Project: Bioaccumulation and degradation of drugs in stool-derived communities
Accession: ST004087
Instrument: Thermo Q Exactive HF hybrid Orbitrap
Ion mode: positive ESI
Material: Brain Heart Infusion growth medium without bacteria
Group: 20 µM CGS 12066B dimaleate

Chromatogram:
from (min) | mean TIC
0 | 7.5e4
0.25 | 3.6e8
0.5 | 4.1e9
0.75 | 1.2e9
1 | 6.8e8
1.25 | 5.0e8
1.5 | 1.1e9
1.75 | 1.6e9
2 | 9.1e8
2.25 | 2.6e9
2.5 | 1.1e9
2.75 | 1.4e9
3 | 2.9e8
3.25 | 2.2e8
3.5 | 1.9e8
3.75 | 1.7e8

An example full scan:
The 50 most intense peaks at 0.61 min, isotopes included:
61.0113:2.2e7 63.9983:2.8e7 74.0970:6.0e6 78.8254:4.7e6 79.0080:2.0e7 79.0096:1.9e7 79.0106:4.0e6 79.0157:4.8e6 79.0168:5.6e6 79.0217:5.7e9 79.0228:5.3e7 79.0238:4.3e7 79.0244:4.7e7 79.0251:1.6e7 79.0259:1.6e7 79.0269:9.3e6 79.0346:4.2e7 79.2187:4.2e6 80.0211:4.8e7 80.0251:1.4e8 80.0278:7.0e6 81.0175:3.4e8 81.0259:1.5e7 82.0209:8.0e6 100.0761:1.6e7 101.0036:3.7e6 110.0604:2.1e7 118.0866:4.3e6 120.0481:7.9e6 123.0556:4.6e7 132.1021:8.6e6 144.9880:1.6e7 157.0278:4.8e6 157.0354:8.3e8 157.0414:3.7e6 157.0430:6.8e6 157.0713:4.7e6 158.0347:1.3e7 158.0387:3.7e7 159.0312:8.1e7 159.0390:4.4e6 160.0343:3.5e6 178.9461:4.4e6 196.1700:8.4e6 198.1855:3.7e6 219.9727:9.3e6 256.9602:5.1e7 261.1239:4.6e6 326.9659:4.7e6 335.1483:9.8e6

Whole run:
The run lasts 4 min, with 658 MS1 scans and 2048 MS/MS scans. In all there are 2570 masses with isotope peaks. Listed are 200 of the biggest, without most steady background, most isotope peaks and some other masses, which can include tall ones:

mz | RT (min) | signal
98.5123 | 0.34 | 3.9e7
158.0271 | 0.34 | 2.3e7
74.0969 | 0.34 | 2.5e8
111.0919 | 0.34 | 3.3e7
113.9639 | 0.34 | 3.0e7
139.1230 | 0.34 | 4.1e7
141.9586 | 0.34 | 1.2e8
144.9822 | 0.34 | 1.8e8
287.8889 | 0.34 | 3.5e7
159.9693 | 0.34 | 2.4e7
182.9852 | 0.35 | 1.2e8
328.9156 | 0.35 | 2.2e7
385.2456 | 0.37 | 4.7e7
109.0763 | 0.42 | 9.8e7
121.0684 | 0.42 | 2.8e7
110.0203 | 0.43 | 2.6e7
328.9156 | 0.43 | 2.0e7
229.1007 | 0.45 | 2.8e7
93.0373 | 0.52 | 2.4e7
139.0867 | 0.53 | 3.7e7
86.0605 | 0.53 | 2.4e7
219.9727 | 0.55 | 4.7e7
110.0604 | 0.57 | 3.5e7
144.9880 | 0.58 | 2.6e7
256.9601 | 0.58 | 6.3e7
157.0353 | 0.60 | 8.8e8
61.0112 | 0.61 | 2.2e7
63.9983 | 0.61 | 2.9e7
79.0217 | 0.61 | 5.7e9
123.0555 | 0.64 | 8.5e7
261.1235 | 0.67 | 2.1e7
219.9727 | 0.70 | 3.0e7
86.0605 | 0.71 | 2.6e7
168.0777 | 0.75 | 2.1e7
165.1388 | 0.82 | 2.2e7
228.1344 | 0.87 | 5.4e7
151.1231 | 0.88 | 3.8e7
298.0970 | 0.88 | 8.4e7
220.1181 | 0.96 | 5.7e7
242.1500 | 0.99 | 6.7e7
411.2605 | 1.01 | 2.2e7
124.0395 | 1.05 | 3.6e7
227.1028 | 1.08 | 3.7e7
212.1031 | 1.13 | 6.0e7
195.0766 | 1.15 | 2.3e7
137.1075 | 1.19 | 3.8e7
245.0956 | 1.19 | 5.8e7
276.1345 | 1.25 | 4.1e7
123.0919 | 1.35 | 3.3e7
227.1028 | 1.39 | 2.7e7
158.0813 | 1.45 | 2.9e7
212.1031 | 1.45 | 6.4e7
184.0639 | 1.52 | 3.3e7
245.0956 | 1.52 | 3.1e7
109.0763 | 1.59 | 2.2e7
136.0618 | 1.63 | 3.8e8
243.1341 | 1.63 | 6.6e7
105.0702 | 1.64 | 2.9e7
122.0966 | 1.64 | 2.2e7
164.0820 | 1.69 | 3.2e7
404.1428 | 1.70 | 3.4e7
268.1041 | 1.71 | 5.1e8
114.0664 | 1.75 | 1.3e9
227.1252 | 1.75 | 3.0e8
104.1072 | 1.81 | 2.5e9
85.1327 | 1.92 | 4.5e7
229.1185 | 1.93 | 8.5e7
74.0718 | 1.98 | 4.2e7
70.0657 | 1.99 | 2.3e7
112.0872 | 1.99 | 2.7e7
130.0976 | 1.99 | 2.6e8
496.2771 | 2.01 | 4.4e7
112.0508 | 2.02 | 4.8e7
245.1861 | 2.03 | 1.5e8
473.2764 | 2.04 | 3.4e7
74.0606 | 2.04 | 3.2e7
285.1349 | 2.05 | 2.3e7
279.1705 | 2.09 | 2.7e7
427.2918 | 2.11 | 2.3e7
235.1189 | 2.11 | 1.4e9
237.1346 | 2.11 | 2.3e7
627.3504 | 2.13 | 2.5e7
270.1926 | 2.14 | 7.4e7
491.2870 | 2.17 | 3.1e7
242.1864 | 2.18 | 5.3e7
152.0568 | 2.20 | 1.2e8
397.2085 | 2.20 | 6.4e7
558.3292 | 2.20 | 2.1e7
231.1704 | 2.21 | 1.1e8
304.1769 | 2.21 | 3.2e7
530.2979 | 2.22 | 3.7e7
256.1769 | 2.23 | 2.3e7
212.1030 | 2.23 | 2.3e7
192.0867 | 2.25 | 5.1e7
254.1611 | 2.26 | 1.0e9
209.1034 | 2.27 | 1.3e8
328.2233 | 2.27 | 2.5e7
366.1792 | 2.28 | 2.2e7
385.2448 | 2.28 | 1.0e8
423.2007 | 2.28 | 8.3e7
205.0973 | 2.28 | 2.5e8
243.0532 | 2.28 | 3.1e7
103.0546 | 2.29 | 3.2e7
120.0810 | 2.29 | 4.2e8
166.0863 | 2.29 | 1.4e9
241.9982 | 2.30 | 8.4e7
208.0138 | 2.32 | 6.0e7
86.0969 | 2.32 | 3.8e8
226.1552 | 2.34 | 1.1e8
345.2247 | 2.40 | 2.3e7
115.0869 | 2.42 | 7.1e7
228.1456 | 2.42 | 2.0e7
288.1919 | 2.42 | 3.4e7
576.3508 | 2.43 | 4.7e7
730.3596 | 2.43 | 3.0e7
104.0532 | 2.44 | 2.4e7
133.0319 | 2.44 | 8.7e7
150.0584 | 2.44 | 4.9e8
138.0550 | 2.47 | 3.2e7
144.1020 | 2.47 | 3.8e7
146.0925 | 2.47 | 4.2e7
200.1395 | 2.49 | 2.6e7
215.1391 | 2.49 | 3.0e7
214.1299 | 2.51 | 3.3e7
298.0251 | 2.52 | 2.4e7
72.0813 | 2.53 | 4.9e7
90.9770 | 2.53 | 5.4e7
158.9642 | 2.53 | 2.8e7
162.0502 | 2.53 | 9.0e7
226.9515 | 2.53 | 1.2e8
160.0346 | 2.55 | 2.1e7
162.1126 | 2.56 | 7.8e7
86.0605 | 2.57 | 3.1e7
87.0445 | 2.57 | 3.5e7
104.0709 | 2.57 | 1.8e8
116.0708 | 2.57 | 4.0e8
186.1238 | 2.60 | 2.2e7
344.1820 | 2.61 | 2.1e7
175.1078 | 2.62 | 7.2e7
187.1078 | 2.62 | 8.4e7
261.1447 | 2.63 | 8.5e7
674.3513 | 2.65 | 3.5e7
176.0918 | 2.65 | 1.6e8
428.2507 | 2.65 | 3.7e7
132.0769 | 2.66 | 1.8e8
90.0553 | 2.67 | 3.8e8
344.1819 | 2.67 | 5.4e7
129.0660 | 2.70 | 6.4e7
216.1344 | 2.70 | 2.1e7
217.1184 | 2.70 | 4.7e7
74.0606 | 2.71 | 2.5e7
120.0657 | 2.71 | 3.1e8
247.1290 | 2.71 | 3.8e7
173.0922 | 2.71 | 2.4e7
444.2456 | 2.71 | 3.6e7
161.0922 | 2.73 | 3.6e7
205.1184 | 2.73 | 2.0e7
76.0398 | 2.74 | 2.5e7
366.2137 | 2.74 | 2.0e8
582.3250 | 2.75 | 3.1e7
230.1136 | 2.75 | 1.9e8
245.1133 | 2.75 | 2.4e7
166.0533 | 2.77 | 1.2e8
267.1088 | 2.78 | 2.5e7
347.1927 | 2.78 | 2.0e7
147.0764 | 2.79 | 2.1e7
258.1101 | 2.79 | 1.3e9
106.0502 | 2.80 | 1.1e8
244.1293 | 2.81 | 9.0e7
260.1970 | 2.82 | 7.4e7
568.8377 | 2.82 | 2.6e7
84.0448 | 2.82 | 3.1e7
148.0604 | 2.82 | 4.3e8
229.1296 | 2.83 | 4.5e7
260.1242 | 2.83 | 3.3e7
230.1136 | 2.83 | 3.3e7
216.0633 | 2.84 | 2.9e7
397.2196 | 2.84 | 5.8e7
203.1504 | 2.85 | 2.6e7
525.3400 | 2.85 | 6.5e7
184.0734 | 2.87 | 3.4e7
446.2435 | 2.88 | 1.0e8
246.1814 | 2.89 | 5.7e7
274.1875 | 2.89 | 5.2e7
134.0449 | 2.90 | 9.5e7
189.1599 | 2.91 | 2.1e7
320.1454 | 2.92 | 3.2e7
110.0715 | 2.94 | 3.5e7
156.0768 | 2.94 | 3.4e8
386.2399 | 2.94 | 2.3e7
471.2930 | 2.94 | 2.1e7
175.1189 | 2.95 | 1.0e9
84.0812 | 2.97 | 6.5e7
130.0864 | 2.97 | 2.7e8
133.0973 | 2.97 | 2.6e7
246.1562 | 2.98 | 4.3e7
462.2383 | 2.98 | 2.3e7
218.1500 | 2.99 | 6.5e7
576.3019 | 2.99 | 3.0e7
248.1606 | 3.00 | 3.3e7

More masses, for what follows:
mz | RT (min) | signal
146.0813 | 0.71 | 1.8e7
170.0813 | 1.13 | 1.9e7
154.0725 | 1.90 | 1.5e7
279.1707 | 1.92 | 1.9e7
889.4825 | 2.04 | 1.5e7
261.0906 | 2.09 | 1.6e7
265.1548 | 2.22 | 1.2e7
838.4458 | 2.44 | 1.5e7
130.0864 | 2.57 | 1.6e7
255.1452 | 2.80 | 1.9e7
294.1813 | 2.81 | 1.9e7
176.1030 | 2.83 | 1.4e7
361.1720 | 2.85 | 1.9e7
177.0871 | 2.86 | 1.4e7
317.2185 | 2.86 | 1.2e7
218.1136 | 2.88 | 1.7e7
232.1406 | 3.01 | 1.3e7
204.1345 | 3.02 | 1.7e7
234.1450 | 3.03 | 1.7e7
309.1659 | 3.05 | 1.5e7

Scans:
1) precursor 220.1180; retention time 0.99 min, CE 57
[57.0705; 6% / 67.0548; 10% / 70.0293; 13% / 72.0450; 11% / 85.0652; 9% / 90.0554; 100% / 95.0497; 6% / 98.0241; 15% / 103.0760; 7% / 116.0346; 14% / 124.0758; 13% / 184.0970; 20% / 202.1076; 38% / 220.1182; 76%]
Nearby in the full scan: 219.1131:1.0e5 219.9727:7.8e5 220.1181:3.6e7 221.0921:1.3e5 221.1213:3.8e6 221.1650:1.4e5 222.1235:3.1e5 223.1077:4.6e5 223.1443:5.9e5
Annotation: Losses: H2O (water) to 202.1076, H4O2 (two waters) to 184.0970. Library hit: pantothenic acid; C9H17NO5; [M+H]+; CC(C)(CO)C(O)C(=O)NCCC(=O)O. Class: Organic oxygen compounds / Organooxygen compounds.

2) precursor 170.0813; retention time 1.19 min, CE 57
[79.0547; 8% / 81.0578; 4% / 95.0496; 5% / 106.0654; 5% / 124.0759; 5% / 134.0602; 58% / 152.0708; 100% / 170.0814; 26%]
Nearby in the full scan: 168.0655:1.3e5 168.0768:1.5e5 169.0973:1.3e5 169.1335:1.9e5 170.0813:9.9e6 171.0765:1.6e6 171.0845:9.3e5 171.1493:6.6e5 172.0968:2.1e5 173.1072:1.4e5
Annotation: Fragment formulas: 152.0708 C8H10NO2+, 134.0602 C8H8NO+, 79.0547 C6H7+. pyridoxine, C8H11NO3, [M+H]+, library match (level 2). SMILES Cc1ncc(CO)c(CO)c1O. (Organoheterocyclic compounds > Pyridines and derivatives)

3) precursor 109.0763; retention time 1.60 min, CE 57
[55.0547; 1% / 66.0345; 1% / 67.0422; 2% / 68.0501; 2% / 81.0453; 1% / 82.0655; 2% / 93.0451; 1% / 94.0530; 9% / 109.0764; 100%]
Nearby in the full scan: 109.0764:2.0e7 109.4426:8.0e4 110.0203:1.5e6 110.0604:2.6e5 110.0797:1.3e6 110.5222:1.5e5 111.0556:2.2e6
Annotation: The precursor loses CHN (hydrogen cyanide) to 82.0655, C2H4 (ethylene) to 81.0453. [M+H]+, C6H8N2, CCc1cnccn1, 2-Ethylpyrazine [level 2]

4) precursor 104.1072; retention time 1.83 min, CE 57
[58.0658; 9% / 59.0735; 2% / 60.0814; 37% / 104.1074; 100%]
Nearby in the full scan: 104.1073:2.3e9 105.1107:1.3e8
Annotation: Fragment formulas: 60.0814 C3H10N+, 58.0658 C3H8N+. Best structure, with high confidence: Choline, C[N+](C)(C)CCO (C5H14NO, [M]+). Likely class: Organonitrogen compounds.
Possible structures for C5H14NO [M]+ (probability): Choline, C[N+](C)(C)CCO (93%); something else (7%)

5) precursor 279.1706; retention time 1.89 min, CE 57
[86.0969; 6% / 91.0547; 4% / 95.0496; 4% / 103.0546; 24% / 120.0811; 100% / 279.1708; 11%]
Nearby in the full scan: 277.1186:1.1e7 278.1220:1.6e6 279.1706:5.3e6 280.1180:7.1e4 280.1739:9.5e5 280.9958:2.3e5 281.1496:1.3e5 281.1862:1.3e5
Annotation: Fragment formulas: 120.0811 C8H10N+, 103.0546 C8H7+. Tentatively 2-[[(2S)-2-amino-3-phenylpropanoyl]amino]hexanoic acid, CCCCC(NC(=O)C(N)Cc1ccccc1)C(=O)O or a related isomer (C15H22N2O3, [M+H]+). Likely class: Carboxylic acids and derivatives.

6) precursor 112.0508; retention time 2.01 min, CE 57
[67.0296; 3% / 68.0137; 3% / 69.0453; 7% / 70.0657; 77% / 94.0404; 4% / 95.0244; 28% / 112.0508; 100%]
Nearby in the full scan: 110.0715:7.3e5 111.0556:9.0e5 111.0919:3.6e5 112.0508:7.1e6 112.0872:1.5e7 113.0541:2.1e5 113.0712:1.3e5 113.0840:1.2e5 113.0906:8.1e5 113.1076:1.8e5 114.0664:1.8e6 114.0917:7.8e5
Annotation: Fragment formulas: 95.0244 C4H3N2O+, 94.0404 C4H4N3+, 69.0453 C3H5N2+. [M+H]+ of C4H5N3O, probably Cytosine, N=c1ccnc(O)[nH]1. The spectrum may be mixed.

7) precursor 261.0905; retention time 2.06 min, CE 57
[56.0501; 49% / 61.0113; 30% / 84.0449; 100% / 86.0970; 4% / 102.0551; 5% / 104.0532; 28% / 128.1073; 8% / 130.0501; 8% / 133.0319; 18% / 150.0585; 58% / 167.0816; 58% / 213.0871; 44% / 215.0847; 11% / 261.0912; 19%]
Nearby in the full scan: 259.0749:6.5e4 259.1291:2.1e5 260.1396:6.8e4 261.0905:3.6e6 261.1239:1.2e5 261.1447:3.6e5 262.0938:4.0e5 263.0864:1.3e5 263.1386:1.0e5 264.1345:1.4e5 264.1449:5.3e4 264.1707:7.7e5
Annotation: The precursor loses CH4S (methanethiol) to 213.0871. Tentative: PyroGlu-Met (C10H16N2O4S, [M+H]+), CSCCC(NC(=O)C1CCC(=O)N1)C(=O)O, or a close isomer.

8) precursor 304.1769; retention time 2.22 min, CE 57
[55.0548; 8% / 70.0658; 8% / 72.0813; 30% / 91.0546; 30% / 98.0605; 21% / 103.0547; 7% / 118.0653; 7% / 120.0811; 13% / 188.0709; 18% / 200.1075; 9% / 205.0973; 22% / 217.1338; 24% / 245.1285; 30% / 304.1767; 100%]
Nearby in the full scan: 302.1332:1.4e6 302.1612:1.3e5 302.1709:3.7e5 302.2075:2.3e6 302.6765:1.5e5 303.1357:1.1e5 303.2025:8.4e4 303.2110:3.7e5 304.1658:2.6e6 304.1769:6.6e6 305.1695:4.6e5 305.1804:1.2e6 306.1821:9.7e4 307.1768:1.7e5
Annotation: Assigned ions: 245.1285 C14H17N2O2+, 217.1338 C13H17N2O+, 205.0973 C11H13N2O2+, 98.0605 C5H8NO+, 91.0546 C7H7+, 72.0813 C4H10N+. [M+H]+ of C15H21N5O2; probably N=C(N)NCCCC1NC(=O)C(Cc2ccccc2)NC1=O or a near isomer. Likely class: Carboxylic acids and derivatives.

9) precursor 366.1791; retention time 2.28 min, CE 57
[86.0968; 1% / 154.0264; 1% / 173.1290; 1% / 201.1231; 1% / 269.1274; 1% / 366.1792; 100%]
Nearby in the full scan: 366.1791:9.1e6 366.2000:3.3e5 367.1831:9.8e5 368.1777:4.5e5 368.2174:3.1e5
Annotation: Tentatively Leu-Val-Pro, CC(C)CC(N)C(=O)NC(C(=O)N1CCCC1C(=O)O)C(C)C or a related isomer (C16H29N3O4, [M+K]+). Likely class: Carboxylic acids and derivatives. Another ion of the same compound would help confirm this.

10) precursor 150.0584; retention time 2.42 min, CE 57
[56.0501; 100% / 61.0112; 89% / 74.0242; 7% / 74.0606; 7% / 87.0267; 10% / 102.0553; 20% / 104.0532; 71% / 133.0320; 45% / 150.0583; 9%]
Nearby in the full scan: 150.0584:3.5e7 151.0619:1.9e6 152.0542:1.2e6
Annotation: Fragment formulas: 133.0320 C5H9O2S+, 104.0532 C4H10NS+, 61.0112 C2H5S+, 56.0501 C3H6N+. [M+H]+ of Methionine (C5H11NO2S); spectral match. CSCCC(N)C(=O)O. Belongs to Organic acids and derivatives / Carboxylic acids and derivatives.

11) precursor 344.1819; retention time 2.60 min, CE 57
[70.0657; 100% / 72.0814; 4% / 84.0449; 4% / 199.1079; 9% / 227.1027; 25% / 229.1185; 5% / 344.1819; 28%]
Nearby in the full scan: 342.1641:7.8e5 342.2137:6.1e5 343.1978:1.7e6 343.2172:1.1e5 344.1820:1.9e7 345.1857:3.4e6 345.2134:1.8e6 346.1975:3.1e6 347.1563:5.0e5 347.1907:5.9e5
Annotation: Fragments: 227.1027 C10H15N2O4+, 70.0657 C4H8N+. [M+H]+ of C15H25N3O6; probably Pro-Glu-Val, CC(C)C(NC(=O)C(CCC(=O)O)NC(=O)C1CCCN1)C(=O)O or a near isomer.

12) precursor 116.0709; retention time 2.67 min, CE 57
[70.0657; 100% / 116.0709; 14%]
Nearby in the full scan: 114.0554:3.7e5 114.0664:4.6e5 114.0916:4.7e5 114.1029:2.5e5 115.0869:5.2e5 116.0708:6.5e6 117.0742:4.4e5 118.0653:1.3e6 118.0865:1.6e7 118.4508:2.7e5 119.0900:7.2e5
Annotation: [M+H]+ of C5H9NO2, probably Proline, O=C(O)C1CCCN1. Likely class: Carboxylic acids and derivatives. This scan alone may not settle the call.
Possible structures for C5H9NO2 [M+H]+ (probability): Proline, O=C(O)C1CCCN1 (84%); something else (16%)

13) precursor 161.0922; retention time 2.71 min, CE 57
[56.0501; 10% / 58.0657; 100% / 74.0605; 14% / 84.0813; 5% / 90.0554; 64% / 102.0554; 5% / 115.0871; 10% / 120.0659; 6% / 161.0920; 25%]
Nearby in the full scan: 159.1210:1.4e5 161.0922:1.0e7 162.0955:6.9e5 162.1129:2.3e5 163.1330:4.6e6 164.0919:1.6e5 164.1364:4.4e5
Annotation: Assigned product ions: 90.0554 C3H8NO2+, 58.0657 C3H8N+. [M+H]+ of C6H12N2O3; probably alanyl-L-alanine, CC(N)C(=O)NC(C)C(=O)O or a near isomer.

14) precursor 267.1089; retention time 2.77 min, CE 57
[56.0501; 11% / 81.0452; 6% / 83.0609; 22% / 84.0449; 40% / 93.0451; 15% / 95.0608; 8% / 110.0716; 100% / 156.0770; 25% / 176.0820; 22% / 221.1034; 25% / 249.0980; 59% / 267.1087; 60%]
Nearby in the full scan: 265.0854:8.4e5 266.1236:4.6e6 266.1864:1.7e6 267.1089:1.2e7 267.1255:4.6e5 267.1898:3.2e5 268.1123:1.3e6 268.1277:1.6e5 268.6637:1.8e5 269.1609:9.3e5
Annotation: Fragment formulas: 249.0980 C11H13N4O3+, 221.1034 C10H13N4O2+, 110.0716 C5H8N3+, 84.0449 C4H6NO+. Tentatively O=C1CCC(C(=O)NC(Cc2cnc[nH]2)C(=O)O)N1 or a related isomer (C11H14N4O4, [M+H]+). Likely class: Carboxylic acids and derivatives.

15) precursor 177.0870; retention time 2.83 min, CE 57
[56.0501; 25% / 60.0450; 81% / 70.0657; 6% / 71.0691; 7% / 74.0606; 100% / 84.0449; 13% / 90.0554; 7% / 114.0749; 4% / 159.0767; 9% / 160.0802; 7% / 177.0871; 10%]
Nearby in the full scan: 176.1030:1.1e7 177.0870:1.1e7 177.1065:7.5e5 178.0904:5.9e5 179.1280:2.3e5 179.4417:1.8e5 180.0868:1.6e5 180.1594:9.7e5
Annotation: Peaks explained: 159.0767 C6H11N2O3+, 90.0554 C3H8NO2+, 84.0449 C4H6NO+, 74.0606 C3H8NO+, 60.0450 C2H6NO+, 56.0501 C3H6N+. Tentatively H-ser-ala-oh, CC(NC(=O)C(N)CO)C(=O)O or a related isomer (C6H12N2O4, [M+H]+). Likely class: Carboxylic acids and derivatives.

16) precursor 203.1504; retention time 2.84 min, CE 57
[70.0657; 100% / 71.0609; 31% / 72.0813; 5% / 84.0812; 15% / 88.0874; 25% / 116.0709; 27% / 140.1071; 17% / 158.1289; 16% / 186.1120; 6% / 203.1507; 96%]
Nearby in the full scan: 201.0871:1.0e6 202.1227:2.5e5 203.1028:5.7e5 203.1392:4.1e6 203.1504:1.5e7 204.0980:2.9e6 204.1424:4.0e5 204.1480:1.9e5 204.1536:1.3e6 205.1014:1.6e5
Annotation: Peaks explained: 116.0709 C5H10NO2+, 88.0874 C3H10N3+, 71.0609 C3H7N2+, 70.0657 C4H8N+. [M+H]+ of C8H18N4O2; best candidate, uncertain: Symmetric dimethylarginine, CN=C(NC)NCCCC(N)C(=O)O. Likely class: Carboxylic acids and derivatives.
Possible structures for C8H18N4O2 [M+H]+ (probability): Symmetric dimethylarginine, CN=C(NC)NCCCC(N)C(=O)O (63%); N,N-dimethylarginine, [H]N=C(NCCCC(N)C(=O)O)N(C)C (3%); something else (34%)

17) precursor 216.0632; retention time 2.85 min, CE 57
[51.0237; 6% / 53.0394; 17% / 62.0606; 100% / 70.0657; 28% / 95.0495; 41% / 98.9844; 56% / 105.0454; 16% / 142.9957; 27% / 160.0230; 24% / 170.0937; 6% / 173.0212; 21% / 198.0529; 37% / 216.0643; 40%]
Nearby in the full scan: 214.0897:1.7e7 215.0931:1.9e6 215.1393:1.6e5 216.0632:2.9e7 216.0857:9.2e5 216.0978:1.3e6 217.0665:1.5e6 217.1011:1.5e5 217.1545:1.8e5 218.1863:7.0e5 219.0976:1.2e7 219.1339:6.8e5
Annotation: Assigned ions: 98.9844 H4O4P+, 62.0606 C2H8NO+. [M+H]+ of C5H14NO6P, probably glycerol-3-phosphoethanolamine, NCCOP(=O)(O)OCC(O)CO.
Possible structures for C5H14NO6P [M+H]+ (probability): glycerol-3-phosphoethanolamine, NCCOP(=O)(O)OCC(O)CO (87%); something else (13%)

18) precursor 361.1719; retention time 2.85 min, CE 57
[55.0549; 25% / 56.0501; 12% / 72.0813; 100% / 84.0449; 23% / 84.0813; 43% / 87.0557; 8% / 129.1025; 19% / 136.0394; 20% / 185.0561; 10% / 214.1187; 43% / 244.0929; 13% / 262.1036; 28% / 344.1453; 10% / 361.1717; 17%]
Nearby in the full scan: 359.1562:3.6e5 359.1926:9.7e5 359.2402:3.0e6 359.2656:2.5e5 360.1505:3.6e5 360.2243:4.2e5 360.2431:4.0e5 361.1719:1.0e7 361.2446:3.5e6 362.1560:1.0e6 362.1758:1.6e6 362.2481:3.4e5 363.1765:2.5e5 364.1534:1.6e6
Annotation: Fragments: 214.1187 C9H16N3O3+, 84.0813 C5H10N+, 72.0813 C4H10N+. Tentatively Val-Asn-Glu, CC(C)C(N)C(=O)NC(CC(N)=O)C(=O)NC(CCC(=O)O)C(=O)O or a related isomer (C14H24N4O7, [M+H]+).

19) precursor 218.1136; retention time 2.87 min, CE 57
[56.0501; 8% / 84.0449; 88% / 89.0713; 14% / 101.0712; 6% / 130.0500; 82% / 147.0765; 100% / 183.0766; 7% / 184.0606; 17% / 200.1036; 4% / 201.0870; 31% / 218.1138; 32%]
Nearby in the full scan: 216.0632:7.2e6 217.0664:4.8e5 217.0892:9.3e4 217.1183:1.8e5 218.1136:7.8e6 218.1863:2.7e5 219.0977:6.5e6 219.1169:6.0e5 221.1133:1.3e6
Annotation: Fragments: 147.0765 C5H11N2O3+, 84.0449 C4H6NO+. Tentatively Alanyl-l-glutamine, CC(N)C(=O)NC(CCC(N)=O)C(=O)O or a related isomer (C8H15N3O4, [M+H]+). Likely class: Carboxylic acids and derivatives.

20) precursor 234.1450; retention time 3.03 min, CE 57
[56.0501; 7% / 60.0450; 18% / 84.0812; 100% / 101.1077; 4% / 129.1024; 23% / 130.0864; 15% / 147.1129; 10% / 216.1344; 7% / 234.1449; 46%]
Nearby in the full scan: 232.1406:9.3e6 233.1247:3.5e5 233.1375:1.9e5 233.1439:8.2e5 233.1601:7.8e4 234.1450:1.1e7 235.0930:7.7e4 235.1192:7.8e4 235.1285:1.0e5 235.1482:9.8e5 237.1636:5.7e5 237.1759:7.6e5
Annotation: Fragment formulas: 130.0864 C6H12NO2+, 129.1024 C6H13N2O+, 84.0812 C5H10N+, 60.0450 C2H6NO+. [M+H]+ of C9H19N3O4; probably Seryl-lysine, NCCCCC(NC(=O)C(N)CO)C(=O)O or a near isomer.

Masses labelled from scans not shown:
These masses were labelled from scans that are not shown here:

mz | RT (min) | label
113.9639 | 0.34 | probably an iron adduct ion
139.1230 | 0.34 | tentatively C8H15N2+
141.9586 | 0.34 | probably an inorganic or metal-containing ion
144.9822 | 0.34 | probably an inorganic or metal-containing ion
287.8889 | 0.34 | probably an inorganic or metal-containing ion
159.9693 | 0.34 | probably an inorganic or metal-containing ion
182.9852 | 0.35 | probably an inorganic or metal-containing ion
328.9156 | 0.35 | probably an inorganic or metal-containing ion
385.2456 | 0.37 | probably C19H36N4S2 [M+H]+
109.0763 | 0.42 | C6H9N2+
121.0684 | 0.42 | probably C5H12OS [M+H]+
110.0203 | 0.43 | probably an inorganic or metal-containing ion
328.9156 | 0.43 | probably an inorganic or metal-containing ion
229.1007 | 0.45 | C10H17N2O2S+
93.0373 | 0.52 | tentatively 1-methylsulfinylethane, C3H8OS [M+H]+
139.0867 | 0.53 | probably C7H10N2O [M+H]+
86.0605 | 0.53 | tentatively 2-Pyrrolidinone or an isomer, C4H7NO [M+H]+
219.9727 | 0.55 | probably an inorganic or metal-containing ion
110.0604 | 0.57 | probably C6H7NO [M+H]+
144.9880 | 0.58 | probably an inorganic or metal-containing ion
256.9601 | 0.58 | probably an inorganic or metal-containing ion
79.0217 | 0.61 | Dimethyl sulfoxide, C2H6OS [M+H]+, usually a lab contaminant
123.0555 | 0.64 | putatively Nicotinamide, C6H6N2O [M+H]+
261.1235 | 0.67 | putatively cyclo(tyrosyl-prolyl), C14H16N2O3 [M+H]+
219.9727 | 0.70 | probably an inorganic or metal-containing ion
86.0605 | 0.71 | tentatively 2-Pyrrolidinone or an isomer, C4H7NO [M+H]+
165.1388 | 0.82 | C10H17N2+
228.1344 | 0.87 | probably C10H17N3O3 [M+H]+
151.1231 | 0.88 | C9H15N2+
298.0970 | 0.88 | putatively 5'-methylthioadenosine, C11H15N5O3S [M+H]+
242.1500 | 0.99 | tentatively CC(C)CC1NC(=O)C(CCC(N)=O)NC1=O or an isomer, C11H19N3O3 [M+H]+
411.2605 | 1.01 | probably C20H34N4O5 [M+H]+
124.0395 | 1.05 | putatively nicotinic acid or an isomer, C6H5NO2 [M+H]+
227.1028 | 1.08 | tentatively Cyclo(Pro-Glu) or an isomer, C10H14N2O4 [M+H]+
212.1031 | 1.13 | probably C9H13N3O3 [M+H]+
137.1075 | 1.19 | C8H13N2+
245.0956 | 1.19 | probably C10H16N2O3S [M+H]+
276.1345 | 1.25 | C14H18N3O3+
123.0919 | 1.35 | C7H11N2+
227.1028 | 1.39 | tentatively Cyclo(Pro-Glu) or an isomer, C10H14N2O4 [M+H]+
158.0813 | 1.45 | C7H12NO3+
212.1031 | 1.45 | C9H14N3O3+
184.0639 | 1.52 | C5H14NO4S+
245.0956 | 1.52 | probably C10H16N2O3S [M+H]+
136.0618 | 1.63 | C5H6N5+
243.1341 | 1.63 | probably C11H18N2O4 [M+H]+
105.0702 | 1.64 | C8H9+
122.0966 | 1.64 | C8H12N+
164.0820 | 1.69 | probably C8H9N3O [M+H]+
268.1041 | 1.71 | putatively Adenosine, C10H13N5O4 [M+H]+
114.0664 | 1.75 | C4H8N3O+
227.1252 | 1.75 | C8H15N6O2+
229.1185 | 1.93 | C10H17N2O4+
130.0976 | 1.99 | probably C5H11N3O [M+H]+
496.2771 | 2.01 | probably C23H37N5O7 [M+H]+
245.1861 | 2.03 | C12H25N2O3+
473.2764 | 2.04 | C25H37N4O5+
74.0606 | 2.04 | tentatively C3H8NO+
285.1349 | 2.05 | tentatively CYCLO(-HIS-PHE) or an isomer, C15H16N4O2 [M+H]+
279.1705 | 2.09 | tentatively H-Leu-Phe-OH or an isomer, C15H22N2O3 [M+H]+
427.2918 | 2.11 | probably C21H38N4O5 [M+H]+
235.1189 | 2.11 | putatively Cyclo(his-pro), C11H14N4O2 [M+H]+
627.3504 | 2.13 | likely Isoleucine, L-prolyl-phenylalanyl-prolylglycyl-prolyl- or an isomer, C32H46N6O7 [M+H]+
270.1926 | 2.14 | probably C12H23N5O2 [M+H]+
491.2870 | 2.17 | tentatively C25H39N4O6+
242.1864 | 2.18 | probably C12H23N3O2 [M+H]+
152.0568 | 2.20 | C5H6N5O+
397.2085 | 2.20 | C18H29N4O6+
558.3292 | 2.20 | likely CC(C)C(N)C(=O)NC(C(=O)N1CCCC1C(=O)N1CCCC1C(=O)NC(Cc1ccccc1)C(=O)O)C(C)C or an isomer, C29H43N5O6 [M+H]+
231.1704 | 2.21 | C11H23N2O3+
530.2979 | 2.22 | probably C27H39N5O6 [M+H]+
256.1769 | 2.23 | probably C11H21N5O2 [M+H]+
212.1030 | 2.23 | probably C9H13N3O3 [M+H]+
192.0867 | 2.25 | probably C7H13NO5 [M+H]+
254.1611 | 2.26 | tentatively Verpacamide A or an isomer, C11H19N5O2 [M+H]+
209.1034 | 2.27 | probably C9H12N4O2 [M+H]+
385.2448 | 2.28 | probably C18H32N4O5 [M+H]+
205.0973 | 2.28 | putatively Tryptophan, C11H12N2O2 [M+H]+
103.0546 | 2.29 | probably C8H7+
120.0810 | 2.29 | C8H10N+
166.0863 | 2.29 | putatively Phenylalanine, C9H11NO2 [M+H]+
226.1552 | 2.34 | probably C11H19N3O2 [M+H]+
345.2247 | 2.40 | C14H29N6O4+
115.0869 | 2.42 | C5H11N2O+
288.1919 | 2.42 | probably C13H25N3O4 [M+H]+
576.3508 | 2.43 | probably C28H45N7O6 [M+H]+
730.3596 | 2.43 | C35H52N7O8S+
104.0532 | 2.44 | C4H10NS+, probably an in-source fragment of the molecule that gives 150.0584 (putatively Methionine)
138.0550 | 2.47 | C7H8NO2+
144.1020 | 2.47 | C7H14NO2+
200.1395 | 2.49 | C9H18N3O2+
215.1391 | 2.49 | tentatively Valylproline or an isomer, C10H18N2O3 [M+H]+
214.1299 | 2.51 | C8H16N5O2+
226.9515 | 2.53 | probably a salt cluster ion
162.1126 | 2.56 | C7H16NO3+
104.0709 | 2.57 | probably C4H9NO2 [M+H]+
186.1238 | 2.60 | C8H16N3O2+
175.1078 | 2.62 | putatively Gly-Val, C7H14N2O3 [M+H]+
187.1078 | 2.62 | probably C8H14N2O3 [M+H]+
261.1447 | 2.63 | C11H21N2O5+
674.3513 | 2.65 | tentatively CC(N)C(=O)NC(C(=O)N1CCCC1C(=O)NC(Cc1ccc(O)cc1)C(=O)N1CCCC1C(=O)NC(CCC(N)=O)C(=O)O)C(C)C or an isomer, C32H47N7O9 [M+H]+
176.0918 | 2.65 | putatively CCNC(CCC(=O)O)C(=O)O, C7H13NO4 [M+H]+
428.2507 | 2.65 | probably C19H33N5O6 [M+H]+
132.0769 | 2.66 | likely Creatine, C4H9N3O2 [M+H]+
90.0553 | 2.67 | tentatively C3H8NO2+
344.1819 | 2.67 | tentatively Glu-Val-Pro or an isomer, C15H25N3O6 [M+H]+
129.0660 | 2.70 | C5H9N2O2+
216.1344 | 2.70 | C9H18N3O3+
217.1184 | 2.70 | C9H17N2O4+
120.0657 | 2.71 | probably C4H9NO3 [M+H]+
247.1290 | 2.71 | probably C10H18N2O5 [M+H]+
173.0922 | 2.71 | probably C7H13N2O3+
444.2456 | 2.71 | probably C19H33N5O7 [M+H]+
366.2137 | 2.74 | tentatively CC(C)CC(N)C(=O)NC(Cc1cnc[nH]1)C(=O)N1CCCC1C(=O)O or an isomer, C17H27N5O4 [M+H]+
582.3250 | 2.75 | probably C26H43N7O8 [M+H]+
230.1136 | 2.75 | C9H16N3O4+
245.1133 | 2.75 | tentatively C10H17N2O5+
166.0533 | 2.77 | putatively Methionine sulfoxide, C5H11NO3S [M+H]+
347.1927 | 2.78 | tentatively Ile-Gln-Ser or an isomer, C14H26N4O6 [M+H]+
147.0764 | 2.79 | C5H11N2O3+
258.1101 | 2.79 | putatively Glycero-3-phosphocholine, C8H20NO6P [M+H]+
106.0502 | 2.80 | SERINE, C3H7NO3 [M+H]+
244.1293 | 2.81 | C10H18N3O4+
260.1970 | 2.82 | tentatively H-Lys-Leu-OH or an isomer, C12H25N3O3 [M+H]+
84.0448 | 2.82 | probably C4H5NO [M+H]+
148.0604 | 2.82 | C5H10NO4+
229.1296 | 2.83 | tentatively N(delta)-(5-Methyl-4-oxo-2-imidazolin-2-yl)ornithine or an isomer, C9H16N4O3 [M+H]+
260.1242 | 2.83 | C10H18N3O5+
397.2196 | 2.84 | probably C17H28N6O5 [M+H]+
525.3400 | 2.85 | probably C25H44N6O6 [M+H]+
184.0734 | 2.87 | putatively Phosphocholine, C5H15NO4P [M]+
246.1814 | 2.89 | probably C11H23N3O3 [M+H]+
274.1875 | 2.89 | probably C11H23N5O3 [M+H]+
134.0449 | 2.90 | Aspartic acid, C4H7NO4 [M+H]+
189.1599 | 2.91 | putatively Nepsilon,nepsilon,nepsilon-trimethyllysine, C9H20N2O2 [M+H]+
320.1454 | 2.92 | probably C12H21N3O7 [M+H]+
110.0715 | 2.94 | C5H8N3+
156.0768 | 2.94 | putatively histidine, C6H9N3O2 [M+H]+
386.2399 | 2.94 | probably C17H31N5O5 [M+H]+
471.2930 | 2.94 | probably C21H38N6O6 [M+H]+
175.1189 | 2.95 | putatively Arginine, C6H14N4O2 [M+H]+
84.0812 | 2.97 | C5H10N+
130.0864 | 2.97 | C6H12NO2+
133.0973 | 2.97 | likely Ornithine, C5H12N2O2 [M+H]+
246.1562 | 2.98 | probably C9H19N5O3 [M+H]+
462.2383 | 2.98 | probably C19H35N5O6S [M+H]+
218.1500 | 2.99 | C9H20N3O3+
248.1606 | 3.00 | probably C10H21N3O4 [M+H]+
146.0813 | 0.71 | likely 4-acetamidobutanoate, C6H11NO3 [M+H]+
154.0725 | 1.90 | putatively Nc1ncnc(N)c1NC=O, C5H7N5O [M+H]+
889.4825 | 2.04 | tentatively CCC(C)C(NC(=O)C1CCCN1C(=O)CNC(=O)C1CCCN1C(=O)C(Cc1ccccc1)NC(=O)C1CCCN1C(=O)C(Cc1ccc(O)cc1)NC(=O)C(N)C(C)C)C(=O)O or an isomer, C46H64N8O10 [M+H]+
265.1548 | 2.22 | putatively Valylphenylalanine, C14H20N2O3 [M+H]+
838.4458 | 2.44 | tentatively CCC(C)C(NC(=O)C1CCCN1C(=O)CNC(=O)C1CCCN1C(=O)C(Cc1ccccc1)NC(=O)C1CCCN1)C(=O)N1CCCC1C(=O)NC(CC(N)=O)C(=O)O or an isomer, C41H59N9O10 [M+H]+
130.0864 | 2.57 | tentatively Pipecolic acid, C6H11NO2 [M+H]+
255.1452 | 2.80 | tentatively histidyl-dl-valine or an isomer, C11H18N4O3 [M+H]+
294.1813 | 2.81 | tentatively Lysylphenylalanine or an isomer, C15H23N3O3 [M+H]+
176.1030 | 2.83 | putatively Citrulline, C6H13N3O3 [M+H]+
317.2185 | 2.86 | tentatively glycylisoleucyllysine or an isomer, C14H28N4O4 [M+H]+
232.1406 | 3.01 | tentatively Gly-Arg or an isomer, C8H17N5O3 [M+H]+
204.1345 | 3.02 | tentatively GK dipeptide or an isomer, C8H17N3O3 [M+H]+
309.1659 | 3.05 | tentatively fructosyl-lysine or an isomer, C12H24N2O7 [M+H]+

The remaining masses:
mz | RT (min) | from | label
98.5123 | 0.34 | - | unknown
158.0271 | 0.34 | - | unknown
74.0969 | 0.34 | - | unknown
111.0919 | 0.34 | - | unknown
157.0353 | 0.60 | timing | probably [2M+H]+ of the molecule that gives 79.0217 (Dimethyl sulfoxide), usually a lab contaminant
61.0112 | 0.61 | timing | probably [M+H-H2O]+ of the molecule that gives 79.0217 (Dimethyl sulfoxide), usually a lab contaminant
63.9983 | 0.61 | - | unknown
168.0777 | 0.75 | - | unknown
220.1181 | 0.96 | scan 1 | putatively pantothenic acid, C9H17NO5 [M+H]+
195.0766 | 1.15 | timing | probably [M+H-NH3]+ of the molecule that gives 212.1031 (C9H13N3O3)
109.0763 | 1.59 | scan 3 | putatively 2-Ethylpyrazine, C6H8N2 [M+H]+
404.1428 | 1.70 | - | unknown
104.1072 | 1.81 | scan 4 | Choline, C5H14NO [M]+
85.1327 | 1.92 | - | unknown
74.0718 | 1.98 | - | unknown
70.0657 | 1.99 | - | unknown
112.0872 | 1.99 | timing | probably [M+H-H2O]+ of the molecule that gives 130.0976 (C5H11N3O)
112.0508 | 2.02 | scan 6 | likely Cytosine, C4H5N3O [M+H]+ (the spectrum may be mixed)
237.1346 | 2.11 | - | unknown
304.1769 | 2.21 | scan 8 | likely N=C(N)NCCCC1NC(=O)C(Cc2ccccc2)NC1=O or an isomer, C15H21N5O2 [M+H]+
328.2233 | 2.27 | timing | probably [M+H]+ of the molecule that gives 366.1792 (tentatively Leu-Val-Pro or an isomer)
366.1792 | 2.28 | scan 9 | tentatively Leu-Val-Pro or an isomer, C16H29N3O4 [M+K]+
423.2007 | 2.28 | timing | probably [M+K]+ of the molecule that gives 385.2448 (C18H32N4O5)
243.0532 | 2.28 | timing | probably [M+K]+ of the molecule that gives 205.0973 (putatively Tryptophan)
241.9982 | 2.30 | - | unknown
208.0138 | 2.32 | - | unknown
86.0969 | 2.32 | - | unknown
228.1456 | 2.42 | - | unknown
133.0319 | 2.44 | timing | probably [M+H-NH3]+ of the molecule that gives 150.0584 (putatively Methionine)
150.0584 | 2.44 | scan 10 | putatively Methionine, C5H11NO2S [M+H]+
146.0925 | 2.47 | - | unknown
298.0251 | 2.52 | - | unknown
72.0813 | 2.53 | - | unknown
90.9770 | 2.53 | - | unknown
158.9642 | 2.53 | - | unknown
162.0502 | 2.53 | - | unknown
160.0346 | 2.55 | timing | probably [M+2Na-H]+ of the molecule that gives 116.0708 (likely Proline)
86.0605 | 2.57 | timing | probably [M+H-H2O]+ of the molecule that gives 104.0709 (C4H9NO2)
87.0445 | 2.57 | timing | probably [M+H-NH3]+ of the molecule that gives 104.0709 (C4H9NO2)
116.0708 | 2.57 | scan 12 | likely Proline, C5H9NO2 [M+H]+
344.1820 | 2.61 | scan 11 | likely Pro-Glu-Val or an isomer, C15H25N3O6 [M+H]+
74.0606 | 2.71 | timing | probably an in-source fragment of the molecule that gives 161.0922 (likely alanyl-L-alanine or an isomer)
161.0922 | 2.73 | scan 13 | likely alanyl-L-alanine or an isomer, C6H12N2O3 [M+H]+
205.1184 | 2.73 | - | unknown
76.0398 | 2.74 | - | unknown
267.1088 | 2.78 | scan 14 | tentatively O=C1CCC(C(=O)NC(Cc2cnc[nH]2)C(=O)O)N1 or an isomer, C11H14N4O4 [M+H]+
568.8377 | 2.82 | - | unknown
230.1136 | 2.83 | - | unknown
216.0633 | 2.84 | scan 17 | likely glycerol-3-phosphoethanolamine, C5H14NO6P [M+H]+
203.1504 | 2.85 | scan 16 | tentatively Symmetric dimethylarginine, C8H18N4O2 [M+H]+
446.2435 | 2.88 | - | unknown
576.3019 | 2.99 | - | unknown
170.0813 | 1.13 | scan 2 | putatively pyridoxine, C8H11NO3 [M+H]+
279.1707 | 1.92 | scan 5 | tentatively 2-[[(2S)-2-amino-3-phenylpropanoyl]amino]hexanoic acid or an isomer, C15H22N2O3 [M+H]+
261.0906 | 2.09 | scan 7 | tentatively PyroGlu-Met or an isomer, C10H16N2O4S [M+H]+
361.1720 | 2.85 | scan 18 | tentatively Val-Asn-Glu or an isomer, C14H24N4O7 [M+H]+
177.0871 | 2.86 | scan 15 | tentatively H-ser-ala-oh or an isomer, C6H12N2O4 [M+H]+
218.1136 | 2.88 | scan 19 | tentatively Alanyl-l-glutamine or an isomer, C8H15N3O4 [M+H]+
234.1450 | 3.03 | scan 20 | likely Seryl-lysine or an isomer, C9H19N3O4 [M+H]+

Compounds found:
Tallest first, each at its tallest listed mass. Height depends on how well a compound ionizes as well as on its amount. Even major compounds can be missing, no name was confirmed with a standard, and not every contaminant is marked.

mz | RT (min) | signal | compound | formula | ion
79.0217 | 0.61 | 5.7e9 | Dimethyl sulfoxide, usually a lab contaminant | C2H6OS | [M+H]+
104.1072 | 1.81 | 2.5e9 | Choline | C5H14NO | [M]+
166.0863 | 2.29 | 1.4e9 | putatively Phenylalanine | C9H11NO2 | [M+H]+
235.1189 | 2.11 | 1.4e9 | putatively Cyclo(his-pro) | C11H14N4O2 | [M+H]+
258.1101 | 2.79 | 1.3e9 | putatively Glycero-3-phosphocholine | C8H20NO6P | [M+H]+
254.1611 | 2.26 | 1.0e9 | tentatively Verpacamide A or an isomer | C11H19N5O2 | [M+H]+
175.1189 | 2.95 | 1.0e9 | putatively Arginine | C6H14N4O2 | [M+H]+
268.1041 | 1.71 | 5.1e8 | putatively Adenosine | C10H13N5O4 | [M+H]+
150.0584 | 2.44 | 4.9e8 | putatively Methionine | C5H11NO2S | [M+H]+
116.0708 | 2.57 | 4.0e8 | likely Proline | C5H9NO2 | [M+H]+
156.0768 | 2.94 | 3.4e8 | putatively histidine | C6H9N3O2 | [M+H]+
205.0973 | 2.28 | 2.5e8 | putatively Tryptophan | C11H12N2O2 | [M+H]+
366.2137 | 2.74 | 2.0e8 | tentatively CC(C)CC(N)C(=O)NC(Cc1cnc[nH]1)C(=O)N1CCCC1C(=O)O or an isomer | C17H27N5O4 | [M+H]+
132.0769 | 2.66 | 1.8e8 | likely Creatine | C4H9N3O2 | [M+H]+
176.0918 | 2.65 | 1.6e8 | putatively CCNC(CCC(=O)O)C(=O)O | C7H13NO4 | [M+H]+
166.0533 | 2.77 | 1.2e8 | putatively Methionine sulfoxide | C5H11NO3S | [M+H]+
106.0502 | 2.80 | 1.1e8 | SERINE | C3H7NO3 | [M+H]+
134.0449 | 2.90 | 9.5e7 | Aspartic acid | C4H7NO4 | [M+H]+
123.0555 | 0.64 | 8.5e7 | putatively Nicotinamide | C6H6N2O | [M+H]+
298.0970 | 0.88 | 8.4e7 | putatively 5'-methylthioadenosine | C11H15N5O3S | [M+H]+
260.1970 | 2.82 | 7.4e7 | tentatively H-Lys-Leu-OH or an isomer | C12H25N3O3 | [M+H]+
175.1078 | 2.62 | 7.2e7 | putatively Gly-Val | C7H14N2O3 | [M+H]+
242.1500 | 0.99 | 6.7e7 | tentatively CC(C)CC1NC(=O)C(CCC(N)=O)NC1=O or an isomer | C11H19N3O3 | [M+H]+
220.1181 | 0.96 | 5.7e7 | putatively pantothenic acid | C9H17NO5 | [M+H]+
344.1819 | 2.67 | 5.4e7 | tentatively Glu-Val-Pro or an isomer | C15H25N3O6 | [M+H]+
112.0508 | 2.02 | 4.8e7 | likely Cytosine (the spectrum may be mixed) | C4H5N3O | [M+H]+
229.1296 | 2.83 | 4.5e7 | tentatively N(delta)-(5-Methyl-4-oxo-2-imidazolin-2-yl)ornithine or an isomer | C9H16N4O3 | [M+H]+
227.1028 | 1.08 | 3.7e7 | tentatively Cyclo(Pro-Glu) or an isomer | C10H14N2O4 | [M+H]+
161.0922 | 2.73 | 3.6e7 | likely alanyl-L-alanine or an isomer | C6H12N2O3 | [M+H]+
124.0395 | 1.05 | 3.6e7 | putatively nicotinic acid or an isomer | C6H5NO2 | [M+H]+
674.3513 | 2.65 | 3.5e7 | tentatively CC(N)C(=O)NC(C(=O)N1CCCC1C(=O)NC(Cc1ccc(O)cc1)C(=O)N1CCCC1C(=O)NC(CCC(N)=O)C(=O)O)C(C)C or an isomer | C32H47N7O9 | [M+H]+
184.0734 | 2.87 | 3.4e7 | putatively Phosphocholine | C5H15NO4P | [M]+
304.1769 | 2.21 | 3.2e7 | likely N=C(N)NCCCC1NC(=O)C(Cc2ccccc2)NC1=O or an isomer | C15H21N5O2 | [M+H]+
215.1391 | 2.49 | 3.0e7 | tentatively Valylproline or an isomer | C10H18N2O3 | [M+H]+
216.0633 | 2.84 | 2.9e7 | likely glycerol-3-phosphoethanolamine | C5H14NO6P | [M+H]+
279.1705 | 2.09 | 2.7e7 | tentatively H-Leu-Phe-OH or an isomer | C15H22N2O3 | [M+H]+
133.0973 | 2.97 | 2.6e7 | likely Ornithine | C5H12N2O2 | [M+H]+
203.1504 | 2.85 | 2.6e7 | tentatively Symmetric dimethylarginine | C8H18N4O2 | [M+H]+
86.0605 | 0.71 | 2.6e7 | tentatively 2-Pyrrolidinone or an isomer | C4H7NO | [M+H]+
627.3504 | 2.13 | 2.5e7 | likely Isoleucine, L-prolyl-phenylalanyl-prolylglycyl-prolyl- or an isomer | C32H46N6O7 | [M+H]+
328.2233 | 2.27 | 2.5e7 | tentatively Leu-Val-Pro or an isomer | C16H29N3O4 | probably [M+H]+
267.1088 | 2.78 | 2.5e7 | tentatively O=C1CCC(C(=O)NC(Cc2cnc[nH]2)C(=O)O)N1 or an isomer | C11H14N4O4 | [M+H]+
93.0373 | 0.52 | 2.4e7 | tentatively 1-methylsulfinylethane | C3H8OS | [M+H]+
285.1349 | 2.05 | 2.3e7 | tentatively CYCLO(-HIS-PHE) or an isomer | C15H16N4O2 | [M+H]+
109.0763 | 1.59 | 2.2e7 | putatively 2-Ethylpyrazine | C6H8N2 | [M+H]+
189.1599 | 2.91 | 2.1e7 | putatively Nepsilon,nepsilon,nepsilon-trimethyllysine | C9H20N2O2 | [M+H]+
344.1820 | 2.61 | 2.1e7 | likely Pro-Glu-Val or an isomer | C15H25N3O6 | [M+H]+
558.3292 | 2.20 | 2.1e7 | likely CC(C)C(N)C(=O)NC(C(=O)N1CCCC1C(=O)N1CCCC1C(=O)NC(Cc1ccccc1)C(=O)O)C(C)C or an isomer | C29H43N5O6 | [M+H]+
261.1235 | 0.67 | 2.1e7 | putatively cyclo(tyrosyl-prolyl) | C14H16N2O3 | [M+H]+
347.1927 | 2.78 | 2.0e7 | tentatively Ile-Gln-Ser or an isomer | C14H26N4O6 | [M+H]+
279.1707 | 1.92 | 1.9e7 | tentatively 2-[[(2S)-2-amino-3-phenylpropanoyl]amino]hexanoic acid or an isomer | C15H22N2O3 | [M+H]+
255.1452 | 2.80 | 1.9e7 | tentatively histidyl-dl-valine or an isomer | C11H18N4O3 | [M+H]+
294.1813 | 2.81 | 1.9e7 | tentatively Lysylphenylalanine or an isomer | C15H23N3O3 | [M+H]+
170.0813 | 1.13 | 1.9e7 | putatively pyridoxine | C8H11NO3 | [M+H]+
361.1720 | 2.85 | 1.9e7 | tentatively Val-Asn-Glu or an isomer | C14H24N4O7 | [M+H]+
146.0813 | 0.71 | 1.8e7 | likely 4-acetamidobutanoate | C6H11NO3 | [M+H]+
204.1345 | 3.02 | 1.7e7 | tentatively GK dipeptide or an isomer | C8H17N3O3 | [M+H]+
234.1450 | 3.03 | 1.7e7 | likely Seryl-lysine or an isomer | C9H19N3O4 | [M+H]+
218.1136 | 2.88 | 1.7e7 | tentatively Alanyl-l-glutamine or an isomer | C8H15N3O4 | [M+H]+
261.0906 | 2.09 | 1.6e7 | tentatively PyroGlu-Met or an isomer | C10H16N2O4S | [M+H]+
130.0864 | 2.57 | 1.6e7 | tentatively Pipecolic acid | C6H11NO2 | [M+H]+
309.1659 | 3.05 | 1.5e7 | tentatively fructosyl-lysine or an isomer | C12H24N2O7 | [M+H]+
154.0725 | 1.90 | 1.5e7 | putatively Nc1ncnc(N)c1NC=O | C5H7N5O | [M+H]+
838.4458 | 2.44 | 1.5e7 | tentatively CCC(C)C(NC(=O)C1CCCN1C(=O)CNC(=O)C1CCCN1C(=O)C(Cc1ccccc1)NC(=O)C1CCCN1)C(=O)N1CCCC1C(=O)NC(CC(N)=O)C(=O)O or an isomer | C41H59N9O10 | [M+H]+
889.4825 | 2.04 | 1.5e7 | tentatively CCC(C)C(NC(=O)C1CCCN1C(=O)CNC(=O)C1CCCN1C(=O)C(Cc1ccccc1)NC(=O)C1CCCN1C(=O)C(Cc1ccc(O)cc1)NC(=O)C(N)C(C)C)C(=O)O or an isomer | C46H64N8O10 | [M+H]+
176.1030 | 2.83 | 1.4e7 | putatively Citrulline | C6H13N3O3 | [M+H]+
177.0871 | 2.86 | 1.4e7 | tentatively H-ser-ala-oh or an isomer | C6H12N2O4 | [M+H]+
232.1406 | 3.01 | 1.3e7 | tentatively Gly-Arg or an isomer | C8H17N5O3 | [M+H]+
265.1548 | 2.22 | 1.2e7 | putatively Valylphenylalanine | C14H20N2O3 | [M+H]+
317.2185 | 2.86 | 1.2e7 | tentatively glycylisoleucyllysine or an isomer | C14H28N4O4 | [M+H]+